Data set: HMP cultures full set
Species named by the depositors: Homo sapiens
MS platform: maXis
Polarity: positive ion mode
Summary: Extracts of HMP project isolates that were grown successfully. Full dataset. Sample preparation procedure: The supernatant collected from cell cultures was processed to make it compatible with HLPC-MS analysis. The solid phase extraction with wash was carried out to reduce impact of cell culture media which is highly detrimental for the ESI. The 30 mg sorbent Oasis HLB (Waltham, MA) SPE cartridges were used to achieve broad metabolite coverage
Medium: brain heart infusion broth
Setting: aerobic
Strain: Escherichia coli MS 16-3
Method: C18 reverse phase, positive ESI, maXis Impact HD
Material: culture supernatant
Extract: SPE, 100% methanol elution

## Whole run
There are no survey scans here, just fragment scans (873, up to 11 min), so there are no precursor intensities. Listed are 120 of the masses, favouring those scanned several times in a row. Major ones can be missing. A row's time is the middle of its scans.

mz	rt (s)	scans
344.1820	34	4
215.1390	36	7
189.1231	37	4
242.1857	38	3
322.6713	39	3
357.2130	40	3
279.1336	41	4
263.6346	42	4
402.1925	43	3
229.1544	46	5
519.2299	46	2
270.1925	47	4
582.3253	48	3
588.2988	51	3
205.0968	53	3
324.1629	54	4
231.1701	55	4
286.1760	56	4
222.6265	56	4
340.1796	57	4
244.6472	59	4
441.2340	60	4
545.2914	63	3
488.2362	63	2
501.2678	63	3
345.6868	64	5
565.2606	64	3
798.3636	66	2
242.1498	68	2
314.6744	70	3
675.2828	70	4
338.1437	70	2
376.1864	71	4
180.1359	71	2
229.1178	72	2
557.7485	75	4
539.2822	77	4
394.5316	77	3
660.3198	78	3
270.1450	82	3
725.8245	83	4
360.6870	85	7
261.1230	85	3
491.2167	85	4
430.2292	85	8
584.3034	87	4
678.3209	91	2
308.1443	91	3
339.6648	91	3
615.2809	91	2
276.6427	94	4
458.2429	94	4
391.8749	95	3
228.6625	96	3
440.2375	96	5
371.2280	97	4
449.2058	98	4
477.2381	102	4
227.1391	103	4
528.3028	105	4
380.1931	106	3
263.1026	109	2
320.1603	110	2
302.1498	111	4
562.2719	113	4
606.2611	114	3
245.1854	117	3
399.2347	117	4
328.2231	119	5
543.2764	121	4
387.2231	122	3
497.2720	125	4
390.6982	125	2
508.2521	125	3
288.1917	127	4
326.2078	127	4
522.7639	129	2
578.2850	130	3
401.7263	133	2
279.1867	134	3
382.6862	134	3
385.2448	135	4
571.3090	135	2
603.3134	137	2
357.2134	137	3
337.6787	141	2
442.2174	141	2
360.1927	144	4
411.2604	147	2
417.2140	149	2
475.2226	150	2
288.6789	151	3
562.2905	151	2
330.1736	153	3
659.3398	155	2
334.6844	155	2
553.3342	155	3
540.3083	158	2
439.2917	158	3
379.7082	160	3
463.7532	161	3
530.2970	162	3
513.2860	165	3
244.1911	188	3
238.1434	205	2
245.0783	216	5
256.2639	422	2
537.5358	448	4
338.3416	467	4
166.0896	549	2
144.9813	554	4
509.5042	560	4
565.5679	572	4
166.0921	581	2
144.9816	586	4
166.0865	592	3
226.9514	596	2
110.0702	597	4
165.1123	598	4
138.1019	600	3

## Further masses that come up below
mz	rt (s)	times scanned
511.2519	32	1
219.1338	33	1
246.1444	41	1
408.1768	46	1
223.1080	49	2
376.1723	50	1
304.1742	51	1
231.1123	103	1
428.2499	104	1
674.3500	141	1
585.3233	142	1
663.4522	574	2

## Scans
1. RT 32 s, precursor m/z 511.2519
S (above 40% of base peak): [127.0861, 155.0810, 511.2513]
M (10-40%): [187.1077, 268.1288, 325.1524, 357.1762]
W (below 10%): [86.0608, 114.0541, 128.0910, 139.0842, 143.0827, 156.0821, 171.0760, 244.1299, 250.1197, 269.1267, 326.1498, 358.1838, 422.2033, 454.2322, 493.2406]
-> [M+H]+ of C22H34N6O8; a weak lead is CC(NC(=O)C1CCCN1C(=O)CNC(=O)C1CC(O)CN1C(=O)C1CCCN1C(=O)CN)C(=O)O or something close to it. Likely class: Polypeptides.
Fragment ions: 86.0608 C4H8NO+ | 114.0541 C5H8NO2+ | 127.0861 C6H11N2O+ | 155.0810 C7H11N2O2+ | 171.0760 C7H11N2O3+ | 187.1077 C8H15N2O3+ | 268.1288 C12H18N3O4+ | 269.1267 C16H17N2O2+ | 325.1524 C19H21N2O3+ | 357.1762 C15H25N4O6+ (C7H10N2O2 lost) | 422.2033 C19H28N5O6+ (C3H7NO2 lost) | 493.2406 C22H33N6O7+ (H2O lost)

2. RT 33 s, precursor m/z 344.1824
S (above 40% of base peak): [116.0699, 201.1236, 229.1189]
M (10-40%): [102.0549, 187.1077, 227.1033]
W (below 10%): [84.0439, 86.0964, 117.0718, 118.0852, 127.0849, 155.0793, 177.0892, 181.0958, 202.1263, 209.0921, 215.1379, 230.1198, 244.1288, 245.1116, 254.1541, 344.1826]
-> [M+H]+ of C15H25N3O6; a weak lead is Val-Glu-Pro, CC(C)C(N)C(=O)NC(CCC(=O)O)C(=O)N1CCCC1C(=O)O or something close to it. Likely class: Carboxylic acids and derivatives.
Fragment ions: 84.0439 C4H6NO+ | 86.0964 C5H12N+ | 102.0549 C4H8NO2+ | 116.0699 C5H10NO2+ | 118.0852 C5H12NO2+ | 181.0958 C9H13N2O2+ (C6H13NO4 lost) | 187.1077 C8H15N2O3+ (C7H11NO3 lost) | 201.1236 C9H17N2O3+ (C6H9NO3 lost) | 209.0921 C10H13N2O3+ (C5H13NO3 lost) | 227.1033 C10H15N2O4+ (C5H11NO2 lost) | 229.1189 C10H17N2O4+ (C5H9NO2 lost) | 244.1288 C10H18N3O4+ (C5H8O2 lost) | 245.1116 C10H17N2O5+ (C5H9NO lost) | 344.1826 precursor

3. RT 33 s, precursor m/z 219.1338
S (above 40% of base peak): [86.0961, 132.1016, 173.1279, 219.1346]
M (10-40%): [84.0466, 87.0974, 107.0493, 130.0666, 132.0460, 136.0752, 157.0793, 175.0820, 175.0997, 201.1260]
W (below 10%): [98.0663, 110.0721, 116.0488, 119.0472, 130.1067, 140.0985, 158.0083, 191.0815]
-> [M+H]+ of C9H18N2O4; a weak lead is Serylleucine, CC(C)CC(NC(=O)C(N)CO)C(=O)O or something close to it. Likely class: Carboxylic acids and derivatives.
Fragment ions: 86.0961 C5H12N+ (C4H7NO4 lost) | 107.0493 C7H7O+ | 116.0488 C8H6N+ | 132.1016 C6H14NO2+ (C3H5NO2 lost) | 136.0752 C8H10NO+ | 173.1279 C8H17N2O2+ (CH2O2 lost) | 219.1346 precursor

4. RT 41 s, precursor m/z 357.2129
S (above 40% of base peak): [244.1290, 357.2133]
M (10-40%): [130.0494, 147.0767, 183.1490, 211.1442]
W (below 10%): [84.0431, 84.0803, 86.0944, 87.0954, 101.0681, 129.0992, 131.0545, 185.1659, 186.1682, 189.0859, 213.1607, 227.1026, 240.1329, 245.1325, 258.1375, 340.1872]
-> [M+H]+ of C16H28N4O5; a weak lead is Ile-Pro-Gln, CCC(C)C(N)C(=O)N1CCCC1C(=O)NC(CCC(N)=O)C(=O)O or something close to it.
Fragment ions: 84.0803 C5H10N+ | 130.0494 C5H8NO3+ | 147.0767 C5H11N2O3+ | 183.1490 C10H19N2O+ (C6H10N2O4 lost) | 211.1442 C11H19N2O2+ (C5H10N2O3 lost) | 227.1026 C10H15N2O4+ (C6H14N2O lost) | 240.1329 C11H18N3O3+ (C5H11NO2 lost) | 244.1290 C10H18N3O4+ (C6H11NO lost) | 357.2133 precursor
Structure candidates for C16H28N4O5 [M+H]+, most likely first: Ile-Pro-Gln, CCC(C)C(N)C(=O)N1CCCC1C(=O)NC(CCC(N)=O)C(=O)O (0.26) | Leu-Pro-Gln, CC(C)CC(N)C(=O)N1CCCC1C(=O)NC(CCC(N)=O)C(=O)O (0.15) | something else (0.59)

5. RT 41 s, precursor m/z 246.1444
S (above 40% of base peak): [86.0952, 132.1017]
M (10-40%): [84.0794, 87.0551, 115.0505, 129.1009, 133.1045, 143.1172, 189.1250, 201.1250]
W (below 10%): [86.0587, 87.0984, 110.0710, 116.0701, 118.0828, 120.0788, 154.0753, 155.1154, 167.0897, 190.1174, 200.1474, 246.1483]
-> [M+H]+ of C10H19N3O4; a weak lead is Gly-Gly-Leu, CC(C)CC(NC(=O)CNC(=O)CN)C(=O)O or something close to it. Likely class: Carboxylic acids and derivatives.
Fragment ions: 84.0794 C5H10N+ (C5H10N2O4 lost) | 86.0587 C4H8NO+ (C6H12N2O3 lost) | 86.0952 C5H12N+ (C5H8N2O4 lost) | 87.0551 C3H7N2O+ (C7H13NO3 lost) | 110.0710 C5H8N3+ (C5H12O4 lost) | 115.0505 C4H7N2O2+ (C6H13NO2 lost) | 116.0701 C5H10NO2+ (C5H10N2O2 lost) | 129.1009 C6H13N2O+ (C4H7NO3 lost) | 132.1017 C6H14NO2+ (C4H6N2O2 lost) | 143.1172 C7H15N2O+ (C3H5NO3 lost) | 190.1174 C7H16N3O3+ (C3H4O lost)
Structure candidates for C10H19N3O4 [M+H]+, most likely first: Gly-Gly-Leu, CC(C)CC(NC(=O)CNC(=O)CN)C(=O)O (0.39) | Gly-Gly-Ile, CCC(C)C(NC(=O)CNC(=O)CN)C(=O)O (0.06) | something else (0.55)

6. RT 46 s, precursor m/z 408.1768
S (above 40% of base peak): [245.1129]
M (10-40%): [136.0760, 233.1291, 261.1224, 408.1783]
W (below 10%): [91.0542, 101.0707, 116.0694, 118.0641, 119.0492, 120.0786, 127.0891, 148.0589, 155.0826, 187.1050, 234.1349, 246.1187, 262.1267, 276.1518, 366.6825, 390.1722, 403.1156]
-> [M+H]+ of C19H25N3O7; probably Tyr-Pro-Glu, NC(Cc1ccc(O)cc1)C(=O)N1CCCC1C(=O)NC(CCC(=O)O)C(=O)O or a near isomer. Likely class: Polypeptides.
Fragment ions: 136.0760 C8H10NO+ | 148.0589 C5H10NO4+ | 233.1291 C13H17N2O2+ (C6H9NO5 lost) | 245.1129 C10H17N2O5+ (C9H9NO2 lost) | 261.1224 C14H17N2O3+ (C5H9NO4 lost) | 408.1783 precursor

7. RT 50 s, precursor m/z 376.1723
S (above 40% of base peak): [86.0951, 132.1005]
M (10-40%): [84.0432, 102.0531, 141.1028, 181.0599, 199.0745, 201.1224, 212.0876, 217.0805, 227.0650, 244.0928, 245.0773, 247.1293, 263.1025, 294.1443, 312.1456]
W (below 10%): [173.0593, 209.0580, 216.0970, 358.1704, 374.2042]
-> [M+H]+ of C15H25N3O8; a weak lead is Glu-Asp-Ile, CCC(C)C(NC(=O)C(CC(=O)O)NC(=O)C(N)CCC(=O)O)C(=O)O or something close to it. Likely class: Polypeptides.
Fragment ions: 84.0432 C4H6NO+ | 86.0951 C5H12N+ | 132.1005 C6H14NO2+ | 141.1028 C7H13N2O+ | 173.0593 C11H9O2+ | 181.0599 C8H9N2O3+ (C7H17NO5 lost) | 199.0745 C13H11O2+ | 201.1224 C9H17N2O3+ (C6H9NO5 lost) | 212.0876 C5H14N3O6+ (C10H12O2 lost) | 216.0970 C8H14N3O4+ (C7H12O4 lost) | 217.0805 C8H13N2O5+ (C7H13NO3 lost) | 227.0650 C9H11N2O5+ (C6H15NO3 lost) | 244.0928 C9H14N3O5+ (C6H12O3 lost) | 245.0773 C9H13N2O6+ (C6H13NO2 lost) | 247.1293 C10H19N2O5+ (C5H7NO3 lost) | 263.1025 C13H15N2O4+ | 294.1443 C14H20N3O4+
Structure candidates for C15H25N3O8 [M+H]+, most likely first: Glu-Asp-Ile, CCC(C)C(NC(=O)C(CC(=O)O)NC(=O)C(N)CCC(=O)O)C(=O)O (0.28) | Glu-Asp-Leu, CC(C)CC(NC(=O)C(CC(=O)O)NC(=O)C(N)CCC(=O)O)C(=O)O (0.05) | something else (0.67)

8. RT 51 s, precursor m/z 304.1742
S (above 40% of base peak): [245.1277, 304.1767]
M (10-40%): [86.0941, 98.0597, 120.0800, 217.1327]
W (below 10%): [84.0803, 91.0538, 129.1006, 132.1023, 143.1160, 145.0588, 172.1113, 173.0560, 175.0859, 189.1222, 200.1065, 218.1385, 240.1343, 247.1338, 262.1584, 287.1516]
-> [M+H]+ of C15H21N5O2; a weak lead is N=C(N)NCCCC1NC(=O)C(Cc2ccccc2)NC1=O or something close to it.
Fragment ions: 84.0803 C5H10N+ | 91.0538 C7H7+ | 98.0597 C5H8NO+ | 120.0800 C8H10N+ (C7H12N4O2 lost) | 132.1023 C6H14NO2+ (C9H8N4 lost) | 172.1113 C12H14N+ (C3H8N4O2 lost) | 175.0859 C10H11N2O+ (C5H11N3O lost) | 200.1065 C13H14NO+ (C2H8N4O lost) | 217.1327 C13H17N2O+ (C2H5N3O lost) | 245.1277 C14H17N2O2+ (CH5N3 lost) | 287.1516 C15H19N4O2+ (NH3 lost) | 304.1767 precursor

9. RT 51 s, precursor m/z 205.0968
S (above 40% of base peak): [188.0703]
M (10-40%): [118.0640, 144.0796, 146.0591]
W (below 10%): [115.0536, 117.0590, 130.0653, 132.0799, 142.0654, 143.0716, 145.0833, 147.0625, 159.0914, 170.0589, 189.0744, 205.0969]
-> [M+H]+, C11H12N2O2, NC(Cc1c[nH]c2ccccc12)C(=O)O, Tryptophan [level 2] Alternative with the same formula: O=C(O)CNCc1c[nH]c2ccccc12. (Indoles and derivatives).
Fragment ions: 115.0536 C9H7+ (C2H6N2O2 lost) | 118.0640 C8H8N+ (C3H5NO2 lost) | 130.0653 C9H8N+ (C2H5NO2 lost) | 132.0799 C9H10N+ (C2H3NO2 lost) | 142.0654 C10H8N+ (CH5NO2 lost) | 144.0796 C10H10N+ (CH3NO2 lost) | 146.0591 C9H8NO+ (C2H5NO lost) | 159.0914 C10H11N2+ (CH2O2 lost) | 170.0589 C11H8NO+ (H2O + NH3 lost) | 188.0703 C11H10NO2+ (NH3 lost) | 205.0969 precursor

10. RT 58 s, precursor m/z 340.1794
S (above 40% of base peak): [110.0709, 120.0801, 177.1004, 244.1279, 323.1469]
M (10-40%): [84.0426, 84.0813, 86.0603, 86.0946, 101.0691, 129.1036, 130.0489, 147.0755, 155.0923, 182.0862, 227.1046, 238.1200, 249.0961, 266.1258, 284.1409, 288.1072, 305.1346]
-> [M+H]+ of C18H21N5O2; a weak lead is Alogliptin, Cn1c(=O)cc(N2CCCC(N)C2)n(Cc2ccccc2C#N)c1=O or something close to it. This scan alone may not settle the call.
Fragment ions: 84.0813 C5H10N+ | 86.0603 C4H8NO+ | 110.0709 C5H8N3+ | 120.0801 C8H10N+ | 155.0923 C6H11N4O+ (C12H11NO lost) | 238.1200 C14H14N4+• | 323.1469 C18H19N4O2+ (NH3 lost)
Structure candidates for C18H21N5O2 [M+H]+, most likely first: Alogliptin, Cn1c(=O)cc(N2CCCC(N)C2)n(Cc2ccccc2C#N)c1=O (0.35) | something else (0.65)

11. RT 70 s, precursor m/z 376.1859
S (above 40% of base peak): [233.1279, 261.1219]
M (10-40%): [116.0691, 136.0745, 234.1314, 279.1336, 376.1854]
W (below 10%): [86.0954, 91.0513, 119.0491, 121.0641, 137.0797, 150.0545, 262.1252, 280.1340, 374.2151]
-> [M+H]+ of C19H25N3O5; probably Pro-Tyr-Pro, O=C(NC(Cc1ccc(O)cc1)C(=O)N1CCCC1C(=O)O)C1CCCN1 or a near isomer.
Fragment ions: 116.0691 C5H10NO2+ | 136.0745 C8H10NO+ | 233.1279 C13H17N2O2+ (C6H9NO3 lost) | 261.1219 C14H17N2O3+ (C5H9NO2 lost) | 279.1336 C14H19N2O4+ (C5H7NO lost) | 376.1854 precursor

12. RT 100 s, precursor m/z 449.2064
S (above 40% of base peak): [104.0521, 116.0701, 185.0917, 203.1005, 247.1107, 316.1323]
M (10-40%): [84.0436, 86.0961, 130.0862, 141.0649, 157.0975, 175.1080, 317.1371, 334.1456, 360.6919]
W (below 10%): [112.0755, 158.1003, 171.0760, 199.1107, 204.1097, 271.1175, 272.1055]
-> [M+H]+ of C18H32N4O7S; probably CSCCC(NC(=O)C(NC(=O)C(N)C(C)O)C(C)O)C(=O)N1CCCC1C(=O)O or a near isomer. Likely class: Carboxylic acids and derivatives.
Fragment ions: 84.0436 C4H6NO+ | 86.0961 C5H12N+ | 104.0521 C4H10NS+ | 112.0755 C6H10NO+ | 116.0701 C5H10NO2+ | 130.0862 C6H12NO2+ | 141.0649 C6H9N2O2+ | 157.0975 C7H13N2O2+ | 171.0760 C7H11N2O3+ | 175.1080 C7H15N2O3+ | 185.0917 C8H13N2O3+ | 199.1107 C14H15O+ | 203.1005 C8H15N2O4+ | 247.1107 C10H19N2O3S+ | 271.1175 C13H19O6+ (C5H14N4OS lost) | 272.1055 C11H18N3O3S+ (C7H15NO4 lost) | 316.1323 C13H22N3O4S+ (C5H11NO3 lost)

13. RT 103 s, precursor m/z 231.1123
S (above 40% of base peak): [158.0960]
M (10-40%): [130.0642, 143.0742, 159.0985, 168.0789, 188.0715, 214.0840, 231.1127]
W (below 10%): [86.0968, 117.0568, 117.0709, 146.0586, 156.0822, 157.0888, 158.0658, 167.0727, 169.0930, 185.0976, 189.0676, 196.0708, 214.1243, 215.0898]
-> [M+H]+ of C13H14N2O2, probably Tetrahydroharman-3-carboxylic acid, CC1NC(C(=O)O)Cc2c1[nH]c1ccccc21. Likely class: Harmala alkaloids.
Fragment ions: 130.0642 C9H8N+ indolylmethyl (quinolinium) | 158.0960 C11H12N+ (C2H3NO2 lost) | 188.0715 C11H10NO2+ (C2H5N lost) | 214.0840 C13H12NO2+ (NH3 lost) | 231.1127 precursor
Structure candidates for C13H14N2O2 [M+H]+, most likely first: Tetrahydroharman-3-carboxylic acid, CC1NC(C(=O)O)Cc2c1[nH]c1ccccc21 (0.70) | CC1c2c([nH]c3ccccc23)CNC1C(=O)O (0.04) | something else (0.26)

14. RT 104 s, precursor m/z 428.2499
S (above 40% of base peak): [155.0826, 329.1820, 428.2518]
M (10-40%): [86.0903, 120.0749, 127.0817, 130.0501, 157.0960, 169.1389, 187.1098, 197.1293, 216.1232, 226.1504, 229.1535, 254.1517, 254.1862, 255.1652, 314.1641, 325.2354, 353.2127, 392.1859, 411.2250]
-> [M+H]+ of C19H33N5O6; probably CC(C)C(N)C(=O)N1CCCC1C(=O)NCC(=O)NC(C(=O)NCC(=O)O)C(C)C or a near isomer.
Fragment ions: 130.0501 C5H8NO3+ | 157.0960 C7H13N2O2+ | 197.1293 C10H17N2O2+ | 226.1504 C6H20N5O4+ | 229.1535 C11H21N2O3+ (C8H13N3O3 lost) | 254.1517 C17H20NO+ | 254.1862 C13H24N3O2+ (C6H10N2O4 lost) | 255.1652 C8H23N4O5+ (C11H11NO lost) | 325.2354 C17H31N3O3+• | 329.1820 C14H25N4O5+ (C5H9NO lost) | 411.2250 C19H31N4O6+ (NH3 lost) | 428.2518 precursor

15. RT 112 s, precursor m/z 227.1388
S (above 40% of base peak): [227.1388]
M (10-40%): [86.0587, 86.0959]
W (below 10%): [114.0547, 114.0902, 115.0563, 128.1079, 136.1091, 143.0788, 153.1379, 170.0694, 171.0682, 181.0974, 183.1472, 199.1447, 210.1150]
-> [M+H]+, C11H18N2O3, CC(C)CC1NC(=O)C2CC(O)CN2C1=O, cyclo(L-Leu-L-4-Hyp) [level 2] Regioisomers cannot be ruled out by MS2. Class: Organic acids and derivatives / Carboxylic acids and derivatives.
Fragment ions: 86.0587 C4H8NO+ (C7H11NO2 lost) | 86.0959 C5H12N+ (C6H7NO3 lost) | 114.0547 C5H8NO2+ (C6H11NO lost) | 114.0902 C6H12NO+ (C5H7NO2 lost) | 153.1379 C9H17N2+ (C2H2O3 lost) | 199.1447 C10H19N2O2+ (CO lost) | 227.1388 precursor

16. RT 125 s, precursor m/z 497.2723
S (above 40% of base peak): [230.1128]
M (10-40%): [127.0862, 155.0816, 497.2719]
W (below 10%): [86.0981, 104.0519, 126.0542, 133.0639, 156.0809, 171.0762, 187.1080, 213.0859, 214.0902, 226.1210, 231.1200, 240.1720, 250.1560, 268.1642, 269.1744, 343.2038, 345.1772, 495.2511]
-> [M+H]+ of C22H36N6O7; a weak lead is CCC(C)C(NC(=O)C1CCCN1C(=O)CN)C(=O)N1CCCC1C(=O)NC(CC(N)=O)C(=O)O or something close to it. Likely class: Polypeptides.
Fragment ions: 127.0862 C6H11N2O+ | 155.0816 C7H11N2O2+ | 230.1128 C9H16N3O4+ | 231.1200 C7H15N6O3+ | 268.1642 C13H22N3O3+ | 497.2719 precursor

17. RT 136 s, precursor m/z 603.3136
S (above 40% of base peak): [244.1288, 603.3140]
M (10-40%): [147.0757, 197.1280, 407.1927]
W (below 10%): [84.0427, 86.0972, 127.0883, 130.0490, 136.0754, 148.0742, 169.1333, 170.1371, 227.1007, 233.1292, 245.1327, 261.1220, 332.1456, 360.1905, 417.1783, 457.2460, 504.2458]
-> [M+H]+ of C29H42N6O8; probably CC(C)C(N)C(=O)N1CCCC1C(=O)NC(Cc1ccc(O)cc1)C(=O)N1CCCC1C(=O)NC(CCC(N)=O)C(=O)O or a near isomer. Likely class: Polypeptides.
Fragment ions: 130.0490 C5H8NO3+ | 136.0754 C8H10NO+ | 147.0757 C5H11N2O3+ | 169.1333 C9H17N2O+ | 197.1280 C10H17N2O2+ | 233.1292 C13H17N2O2+ | 244.1288 C10H18N3O4+ | 360.1905 C19H26N3O4+ | 504.2458 C24H34N5O7+ (C5H9NO lost) | 603.3140 precursor

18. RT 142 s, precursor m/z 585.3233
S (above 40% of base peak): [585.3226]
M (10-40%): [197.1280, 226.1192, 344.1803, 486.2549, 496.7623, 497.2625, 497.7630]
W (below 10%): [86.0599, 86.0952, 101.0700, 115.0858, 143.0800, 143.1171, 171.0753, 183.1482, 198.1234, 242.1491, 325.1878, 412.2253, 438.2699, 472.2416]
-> [M+H]+ of C26H44N6O9; a weak lead is CC(C)CC(NC(=O)C(CCC(N)=O)NC(=O)C1CCCN1C(=O)C(N)C(C)C)C(=O)NC(CCC(=O)O)C(=O)O or something close to it. Likely class: Polypeptides.
Fragment ions: 86.0599 C4H8NO+ | 86.0952 C5H12N+ | 101.0700 C4H9N2O+ | 115.0858 C5H11N2O+ | 143.1171 C7H15N2O+ | 171.0753 C7H11N2O3+ | 183.1482 C10H19N2O+ | 197.1280 C10H17N2O2+ | 198.1234 C9H16N3O2+ | 242.1491 C11H20N3O3+ | 344.1803 C15H26N3O6+ | 412.2253 C16H34N3O9+ (C10H11N3 lost) | 486.2549 C21H36N5O8+ (C5H9NO lost) | 585.3226 precursor

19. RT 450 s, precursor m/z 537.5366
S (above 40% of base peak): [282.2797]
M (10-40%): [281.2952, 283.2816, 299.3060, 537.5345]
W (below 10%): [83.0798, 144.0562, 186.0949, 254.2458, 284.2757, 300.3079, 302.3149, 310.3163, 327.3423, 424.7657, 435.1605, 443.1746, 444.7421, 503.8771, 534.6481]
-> [M+H]+ of C34H68N2O2; a weak lead is N-[2-(hexadecanoylamino)ethyl]hexadecanamide, CCCCCCCCCCCCCCCC(=O)NCCNC(=O)CCCCCCCCCCCCCCC or something close to it. Likely class: Fatty Acyls.
Fragment ions: 281.2952 C18H37N2+ | 282.2797 C18H36NO+ | 299.3060 C18H39N2O+ | 537.5345 precursor

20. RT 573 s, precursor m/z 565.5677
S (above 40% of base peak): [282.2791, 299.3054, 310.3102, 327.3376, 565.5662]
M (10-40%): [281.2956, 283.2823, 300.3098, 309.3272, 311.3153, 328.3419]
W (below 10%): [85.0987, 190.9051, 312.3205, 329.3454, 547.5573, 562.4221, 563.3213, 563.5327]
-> [M+H]+ of C36H72N2O2; probably N-[2-(hexadecanoylamino)ethyl]octadecanamide, CCCCCCCCCCCCCCCCCC(=O)NCCNC(=O)CCCCCCCCCCCCCCC or a near isomer. Likely class: Fatty Acyls.
Fragment ions: 281.2956 C18H37N2+ | 282.2791 C18H36NO+ | 299.3054 C18H39N2O+ | 309.3272 C20H41N2+ | 310.3102 C20H40NO+ | 327.3376 C20H43N2O+ | 547.5573 C36H71N2O+ (H2O lost) | 565.5662 precursor

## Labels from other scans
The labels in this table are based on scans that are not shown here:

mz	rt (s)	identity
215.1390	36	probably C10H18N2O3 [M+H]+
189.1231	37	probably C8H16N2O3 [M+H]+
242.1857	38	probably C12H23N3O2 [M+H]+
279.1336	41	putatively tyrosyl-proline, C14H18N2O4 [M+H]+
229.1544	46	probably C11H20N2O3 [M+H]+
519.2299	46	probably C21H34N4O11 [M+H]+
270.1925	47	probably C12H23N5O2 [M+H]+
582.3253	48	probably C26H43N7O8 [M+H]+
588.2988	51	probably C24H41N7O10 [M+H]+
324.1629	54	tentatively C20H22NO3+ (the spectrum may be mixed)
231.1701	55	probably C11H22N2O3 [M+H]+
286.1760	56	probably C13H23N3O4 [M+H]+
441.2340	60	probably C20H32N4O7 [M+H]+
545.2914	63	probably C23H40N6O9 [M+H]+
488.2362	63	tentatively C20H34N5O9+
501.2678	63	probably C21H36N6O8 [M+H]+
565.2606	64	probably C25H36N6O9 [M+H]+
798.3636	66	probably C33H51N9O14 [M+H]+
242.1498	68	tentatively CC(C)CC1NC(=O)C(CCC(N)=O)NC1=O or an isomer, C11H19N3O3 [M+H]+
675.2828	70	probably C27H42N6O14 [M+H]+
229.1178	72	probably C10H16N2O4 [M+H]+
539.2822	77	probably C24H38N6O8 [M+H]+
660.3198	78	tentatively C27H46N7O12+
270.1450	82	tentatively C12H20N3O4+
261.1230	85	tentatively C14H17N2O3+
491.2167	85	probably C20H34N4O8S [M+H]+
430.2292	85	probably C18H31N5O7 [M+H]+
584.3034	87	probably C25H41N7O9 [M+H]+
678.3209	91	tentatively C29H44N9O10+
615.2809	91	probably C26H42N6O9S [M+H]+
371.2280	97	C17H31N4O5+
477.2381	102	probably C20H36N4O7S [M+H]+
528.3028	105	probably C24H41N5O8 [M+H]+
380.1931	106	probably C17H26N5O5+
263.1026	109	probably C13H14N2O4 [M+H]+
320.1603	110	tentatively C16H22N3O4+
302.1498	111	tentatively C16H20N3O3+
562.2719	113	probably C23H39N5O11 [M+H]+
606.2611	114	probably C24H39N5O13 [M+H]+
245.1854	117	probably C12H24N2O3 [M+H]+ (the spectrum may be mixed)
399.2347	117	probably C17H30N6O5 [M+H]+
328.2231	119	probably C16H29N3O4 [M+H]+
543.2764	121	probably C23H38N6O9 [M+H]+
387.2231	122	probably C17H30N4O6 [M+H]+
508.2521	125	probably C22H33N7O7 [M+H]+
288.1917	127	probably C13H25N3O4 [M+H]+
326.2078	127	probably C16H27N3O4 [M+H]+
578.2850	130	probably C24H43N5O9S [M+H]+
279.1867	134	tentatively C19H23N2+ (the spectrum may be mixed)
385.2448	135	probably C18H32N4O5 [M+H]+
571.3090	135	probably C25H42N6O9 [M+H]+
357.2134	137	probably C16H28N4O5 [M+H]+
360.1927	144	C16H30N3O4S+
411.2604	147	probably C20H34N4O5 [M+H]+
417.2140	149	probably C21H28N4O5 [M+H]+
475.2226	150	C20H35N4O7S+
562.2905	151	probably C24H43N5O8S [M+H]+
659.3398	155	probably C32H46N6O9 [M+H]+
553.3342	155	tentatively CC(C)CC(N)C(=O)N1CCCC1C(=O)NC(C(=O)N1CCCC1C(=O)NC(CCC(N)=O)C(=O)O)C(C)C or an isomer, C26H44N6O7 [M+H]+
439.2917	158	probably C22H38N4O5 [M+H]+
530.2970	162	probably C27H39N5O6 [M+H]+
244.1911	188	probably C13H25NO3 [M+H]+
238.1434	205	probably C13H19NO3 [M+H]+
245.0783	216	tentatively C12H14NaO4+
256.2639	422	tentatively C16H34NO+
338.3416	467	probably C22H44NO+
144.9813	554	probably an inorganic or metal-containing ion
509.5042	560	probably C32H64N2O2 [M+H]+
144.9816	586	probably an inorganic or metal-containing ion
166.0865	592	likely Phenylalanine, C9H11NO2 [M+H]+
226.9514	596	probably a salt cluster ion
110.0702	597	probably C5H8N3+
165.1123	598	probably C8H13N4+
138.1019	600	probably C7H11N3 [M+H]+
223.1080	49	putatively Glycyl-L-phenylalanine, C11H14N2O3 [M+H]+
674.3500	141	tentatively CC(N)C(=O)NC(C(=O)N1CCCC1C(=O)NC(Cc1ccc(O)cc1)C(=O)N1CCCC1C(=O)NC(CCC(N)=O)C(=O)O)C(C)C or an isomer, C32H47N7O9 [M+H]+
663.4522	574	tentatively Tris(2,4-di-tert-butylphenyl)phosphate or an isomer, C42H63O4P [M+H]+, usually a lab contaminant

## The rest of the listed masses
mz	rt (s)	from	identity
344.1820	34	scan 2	tentatively Val-Glu-Pro or an isomer, C15H25N3O6 [M+H]+
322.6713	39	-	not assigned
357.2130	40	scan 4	tentatively Ile-Pro-Gln or an isomer, C16H28N4O5 [M+H]+
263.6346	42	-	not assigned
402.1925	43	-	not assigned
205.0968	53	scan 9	putatively Tryptophan or an isomer, C11H12N2O2 [M+H]+
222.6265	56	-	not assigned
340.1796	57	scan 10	tentatively Alogliptin or an isomer, C18H21N5O2 [M+H]+
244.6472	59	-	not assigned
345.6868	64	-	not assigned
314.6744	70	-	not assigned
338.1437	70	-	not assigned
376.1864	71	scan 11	likely Pro-Tyr-Pro or an isomer, C19H25N3O5 [M+H]+
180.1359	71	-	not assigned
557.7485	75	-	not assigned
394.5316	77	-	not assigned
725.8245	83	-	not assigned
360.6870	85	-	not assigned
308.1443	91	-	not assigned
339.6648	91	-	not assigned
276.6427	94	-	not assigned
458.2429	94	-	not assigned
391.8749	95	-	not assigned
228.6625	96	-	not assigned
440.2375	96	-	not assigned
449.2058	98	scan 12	likely CSCCC(NC(=O)C(NC(=O)C(N)C(C)O)C(C)O)C(=O)N1CCCC1C(=O)O or an isomer, C18H32N4O7S [M+H]+
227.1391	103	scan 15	putatively cyclo(L-Leu-L-4-Hyp) or an isomer, C11H18N2O3 [M+H]+
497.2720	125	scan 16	tentatively CCC(C)C(NC(=O)C1CCCN1C(=O)CN)C(=O)N1CCCC1C(=O)NC(CC(N)=O)C(=O)O or an isomer, C22H36N6O7 [M+H]+
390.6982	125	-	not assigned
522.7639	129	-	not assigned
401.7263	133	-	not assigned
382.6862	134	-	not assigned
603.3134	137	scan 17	likely CC(C)C(N)C(=O)N1CCCC1C(=O)NC(Cc1ccc(O)cc1)C(=O)N1CCCC1C(=O)NC(CCC(N)=O)C(=O)O or an isomer, C29H42N6O8 [M+H]+
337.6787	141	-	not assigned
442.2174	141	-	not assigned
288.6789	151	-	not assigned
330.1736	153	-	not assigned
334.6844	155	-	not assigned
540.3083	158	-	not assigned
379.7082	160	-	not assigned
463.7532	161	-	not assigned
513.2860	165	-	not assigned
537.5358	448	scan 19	tentatively N-[2-(hexadecanoylamino)ethyl]hexadecanamide or an isomer, C34H68N2O2 [M+H]+, usually a lab contaminant
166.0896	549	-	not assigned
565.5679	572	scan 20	likely N-[2-(hexadecanoylamino)ethyl]octadecanamide or an isomer, C36H72N2O2 [M+H]+, usually a lab contaminant
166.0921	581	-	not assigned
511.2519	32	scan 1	tentatively CC(NC(=O)C1CCCN1C(=O)CNC(=O)C1CC(O)CN1C(=O)C1CCCN1C(=O)CN)C(=O)O or an isomer, C22H34N6O8 [M+H]+
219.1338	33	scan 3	tentatively Serylleucine or an isomer, C9H18N2O4 [M+H]+
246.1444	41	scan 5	tentatively Gly-Gly-Leu or an isomer, C10H19N3O4 [M+H]+
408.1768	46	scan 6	likely Tyr-Pro-Glu or an isomer, C19H25N3O7 [M+H]+
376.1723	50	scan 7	tentatively Glu-Asp-Ile or an isomer, C15H25N3O8 [M+H]+
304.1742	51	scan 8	tentatively N=C(N)NCCCC1NC(=O)C(Cc2ccccc2)NC1=O or an isomer, C15H21N5O2 [M+H]+
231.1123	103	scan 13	likely Tetrahydroharman-3-carboxylic acid, C13H14N2O2 [M+H]+
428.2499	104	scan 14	likely CC(C)C(N)C(=O)N1CCCC1C(=O)NCC(=O)NC(C(=O)NCC(=O)O)C(C)C or an isomer, C19H33N5O6 [M+H]+
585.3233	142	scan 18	tentatively CC(C)CC(NC(=O)C(CCC(N)=O)NC(=O)C1CCCN1C(=O)C(N)C(C)C)C(=O)NC(CCC(=O)O)C(=O)O or an isomer, C26H44N6O9 [M+H]+

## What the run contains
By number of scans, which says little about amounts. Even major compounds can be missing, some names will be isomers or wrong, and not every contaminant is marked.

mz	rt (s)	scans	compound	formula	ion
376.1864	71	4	likely Pro-Tyr-Pro or an isomer	C19H25N3O5	[M+H]+
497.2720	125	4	tentatively CCC(C)C(NC(=O)C1CCCN1C(=O)CN)C(=O)N1CCCC1C(=O)NC(CC(N)=O)C(=O)O or an isomer	C22H36N6O7	[M+H]+
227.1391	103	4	putatively cyclo(L-Leu-L-4-Hyp) or an isomer	C11H18N2O3	[M+H]+
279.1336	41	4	putatively tyrosyl-proline	C14H18N2O4	[M+H]+
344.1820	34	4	tentatively Val-Glu-Pro or an isomer	C15H25N3O6	[M+H]+
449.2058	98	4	likely CSCCC(NC(=O)C(NC(=O)C(N)C(C)O)C(C)O)C(=O)N1CCCC1C(=O)O or an isomer	C18H32N4O7S	[M+H]+
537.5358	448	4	tentatively N-[2-(hexadecanoylamino)ethyl]hexadecanamide or an isomer, usually a lab contaminant	C34H68N2O2	[M+H]+
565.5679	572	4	likely N-[2-(hexadecanoylamino)ethyl]octadecanamide or an isomer, usually a lab contaminant	C36H72N2O2	[M+H]+
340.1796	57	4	tentatively Alogliptin or an isomer	C18H21N5O2	[M+H]+
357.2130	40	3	tentatively Ile-Pro-Gln or an isomer	C16H28N4O5	[M+H]+
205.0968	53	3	putatively Tryptophan or an isomer	C11H12N2O2	[M+H]+
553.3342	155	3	tentatively CC(C)CC(N)C(=O)N1CCCC1C(=O)NC(C(=O)N1CCCC1C(=O)NC(CCC(N)=O)C(=O)O)C(C)C or an isomer	C26H44N6O7	[M+H]+
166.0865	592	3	likely Phenylalanine	C9H11NO2	[M+H]+
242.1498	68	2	tentatively CC(C)CC1NC(=O)C(CCC(N)=O)NC1=O or an isomer	C11H19N3O3	[M+H]+
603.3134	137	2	likely CC(C)C(N)C(=O)N1CCCC1C(=O)NC(Cc1ccc(O)cc1)C(=O)N1CCCC1C(=O)NC(CCC(N)=O)C(=O)O or an isomer	C29H42N6O8	[M+H]+
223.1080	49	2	putatively Glycyl-L-phenylalanine	C11H14N2O3	[M+H]+
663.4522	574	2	tentatively Tris(2,4-di-tert-butylphenyl)phosphate or an isomer, usually a lab contaminant	C42H63O4P	[M+H]+
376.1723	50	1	tentatively Glu-Asp-Ile or an isomer	C15H25N3O8	[M+H]+
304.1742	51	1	tentatively N=C(N)NCCCC1NC(=O)C(Cc2ccccc2)NC1=O or an isomer	C15H21N5O2	[M+H]+
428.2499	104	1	likely CC(C)C(N)C(=O)N1CCCC1C(=O)NCC(=O)NC(C(=O)NCC(=O)O)C(C)C or an isomer	C19H33N5O6	[M+H]+
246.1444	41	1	tentatively Gly-Gly-Leu or an isomer	C10H19N3O4	[M+H]+
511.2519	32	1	tentatively CC(NC(=O)C1CCCN1C(=O)CNC(=O)C1CC(O)CN1C(=O)C1CCCN1C(=O)CN)C(=O)O or an isomer	C22H34N6O8	[M+H]+
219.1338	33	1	tentatively Serylleucine or an isomer	C9H18N2O4	[M+H]+
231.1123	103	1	likely Tetrahydroharman-3-carboxylic acid	C13H14N2O2	[M+H]+
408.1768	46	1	likely Tyr-Pro-Glu or an isomer	C19H25N3O7	[M+H]+
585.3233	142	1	tentatively CC(C)CC(NC(=O)C(CCC(N)=O)NC(=O)C1CCCN1C(=O)C(N)C(C)C)C(=O)NC(CCC(=O)O)C(=O)O or an isomer	C26H44N6O9	[M+H]+
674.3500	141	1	tentatively CC(N)C(=O)NC(C(=O)N1CCCC1C(=O)NC(Cc1ccc(O)cc1)C(=O)N1CCCC1C(=O)NC(CCC(N)=O)C(=O)O)C(C)C or an isomer	C32H47N7O9	[M+H]+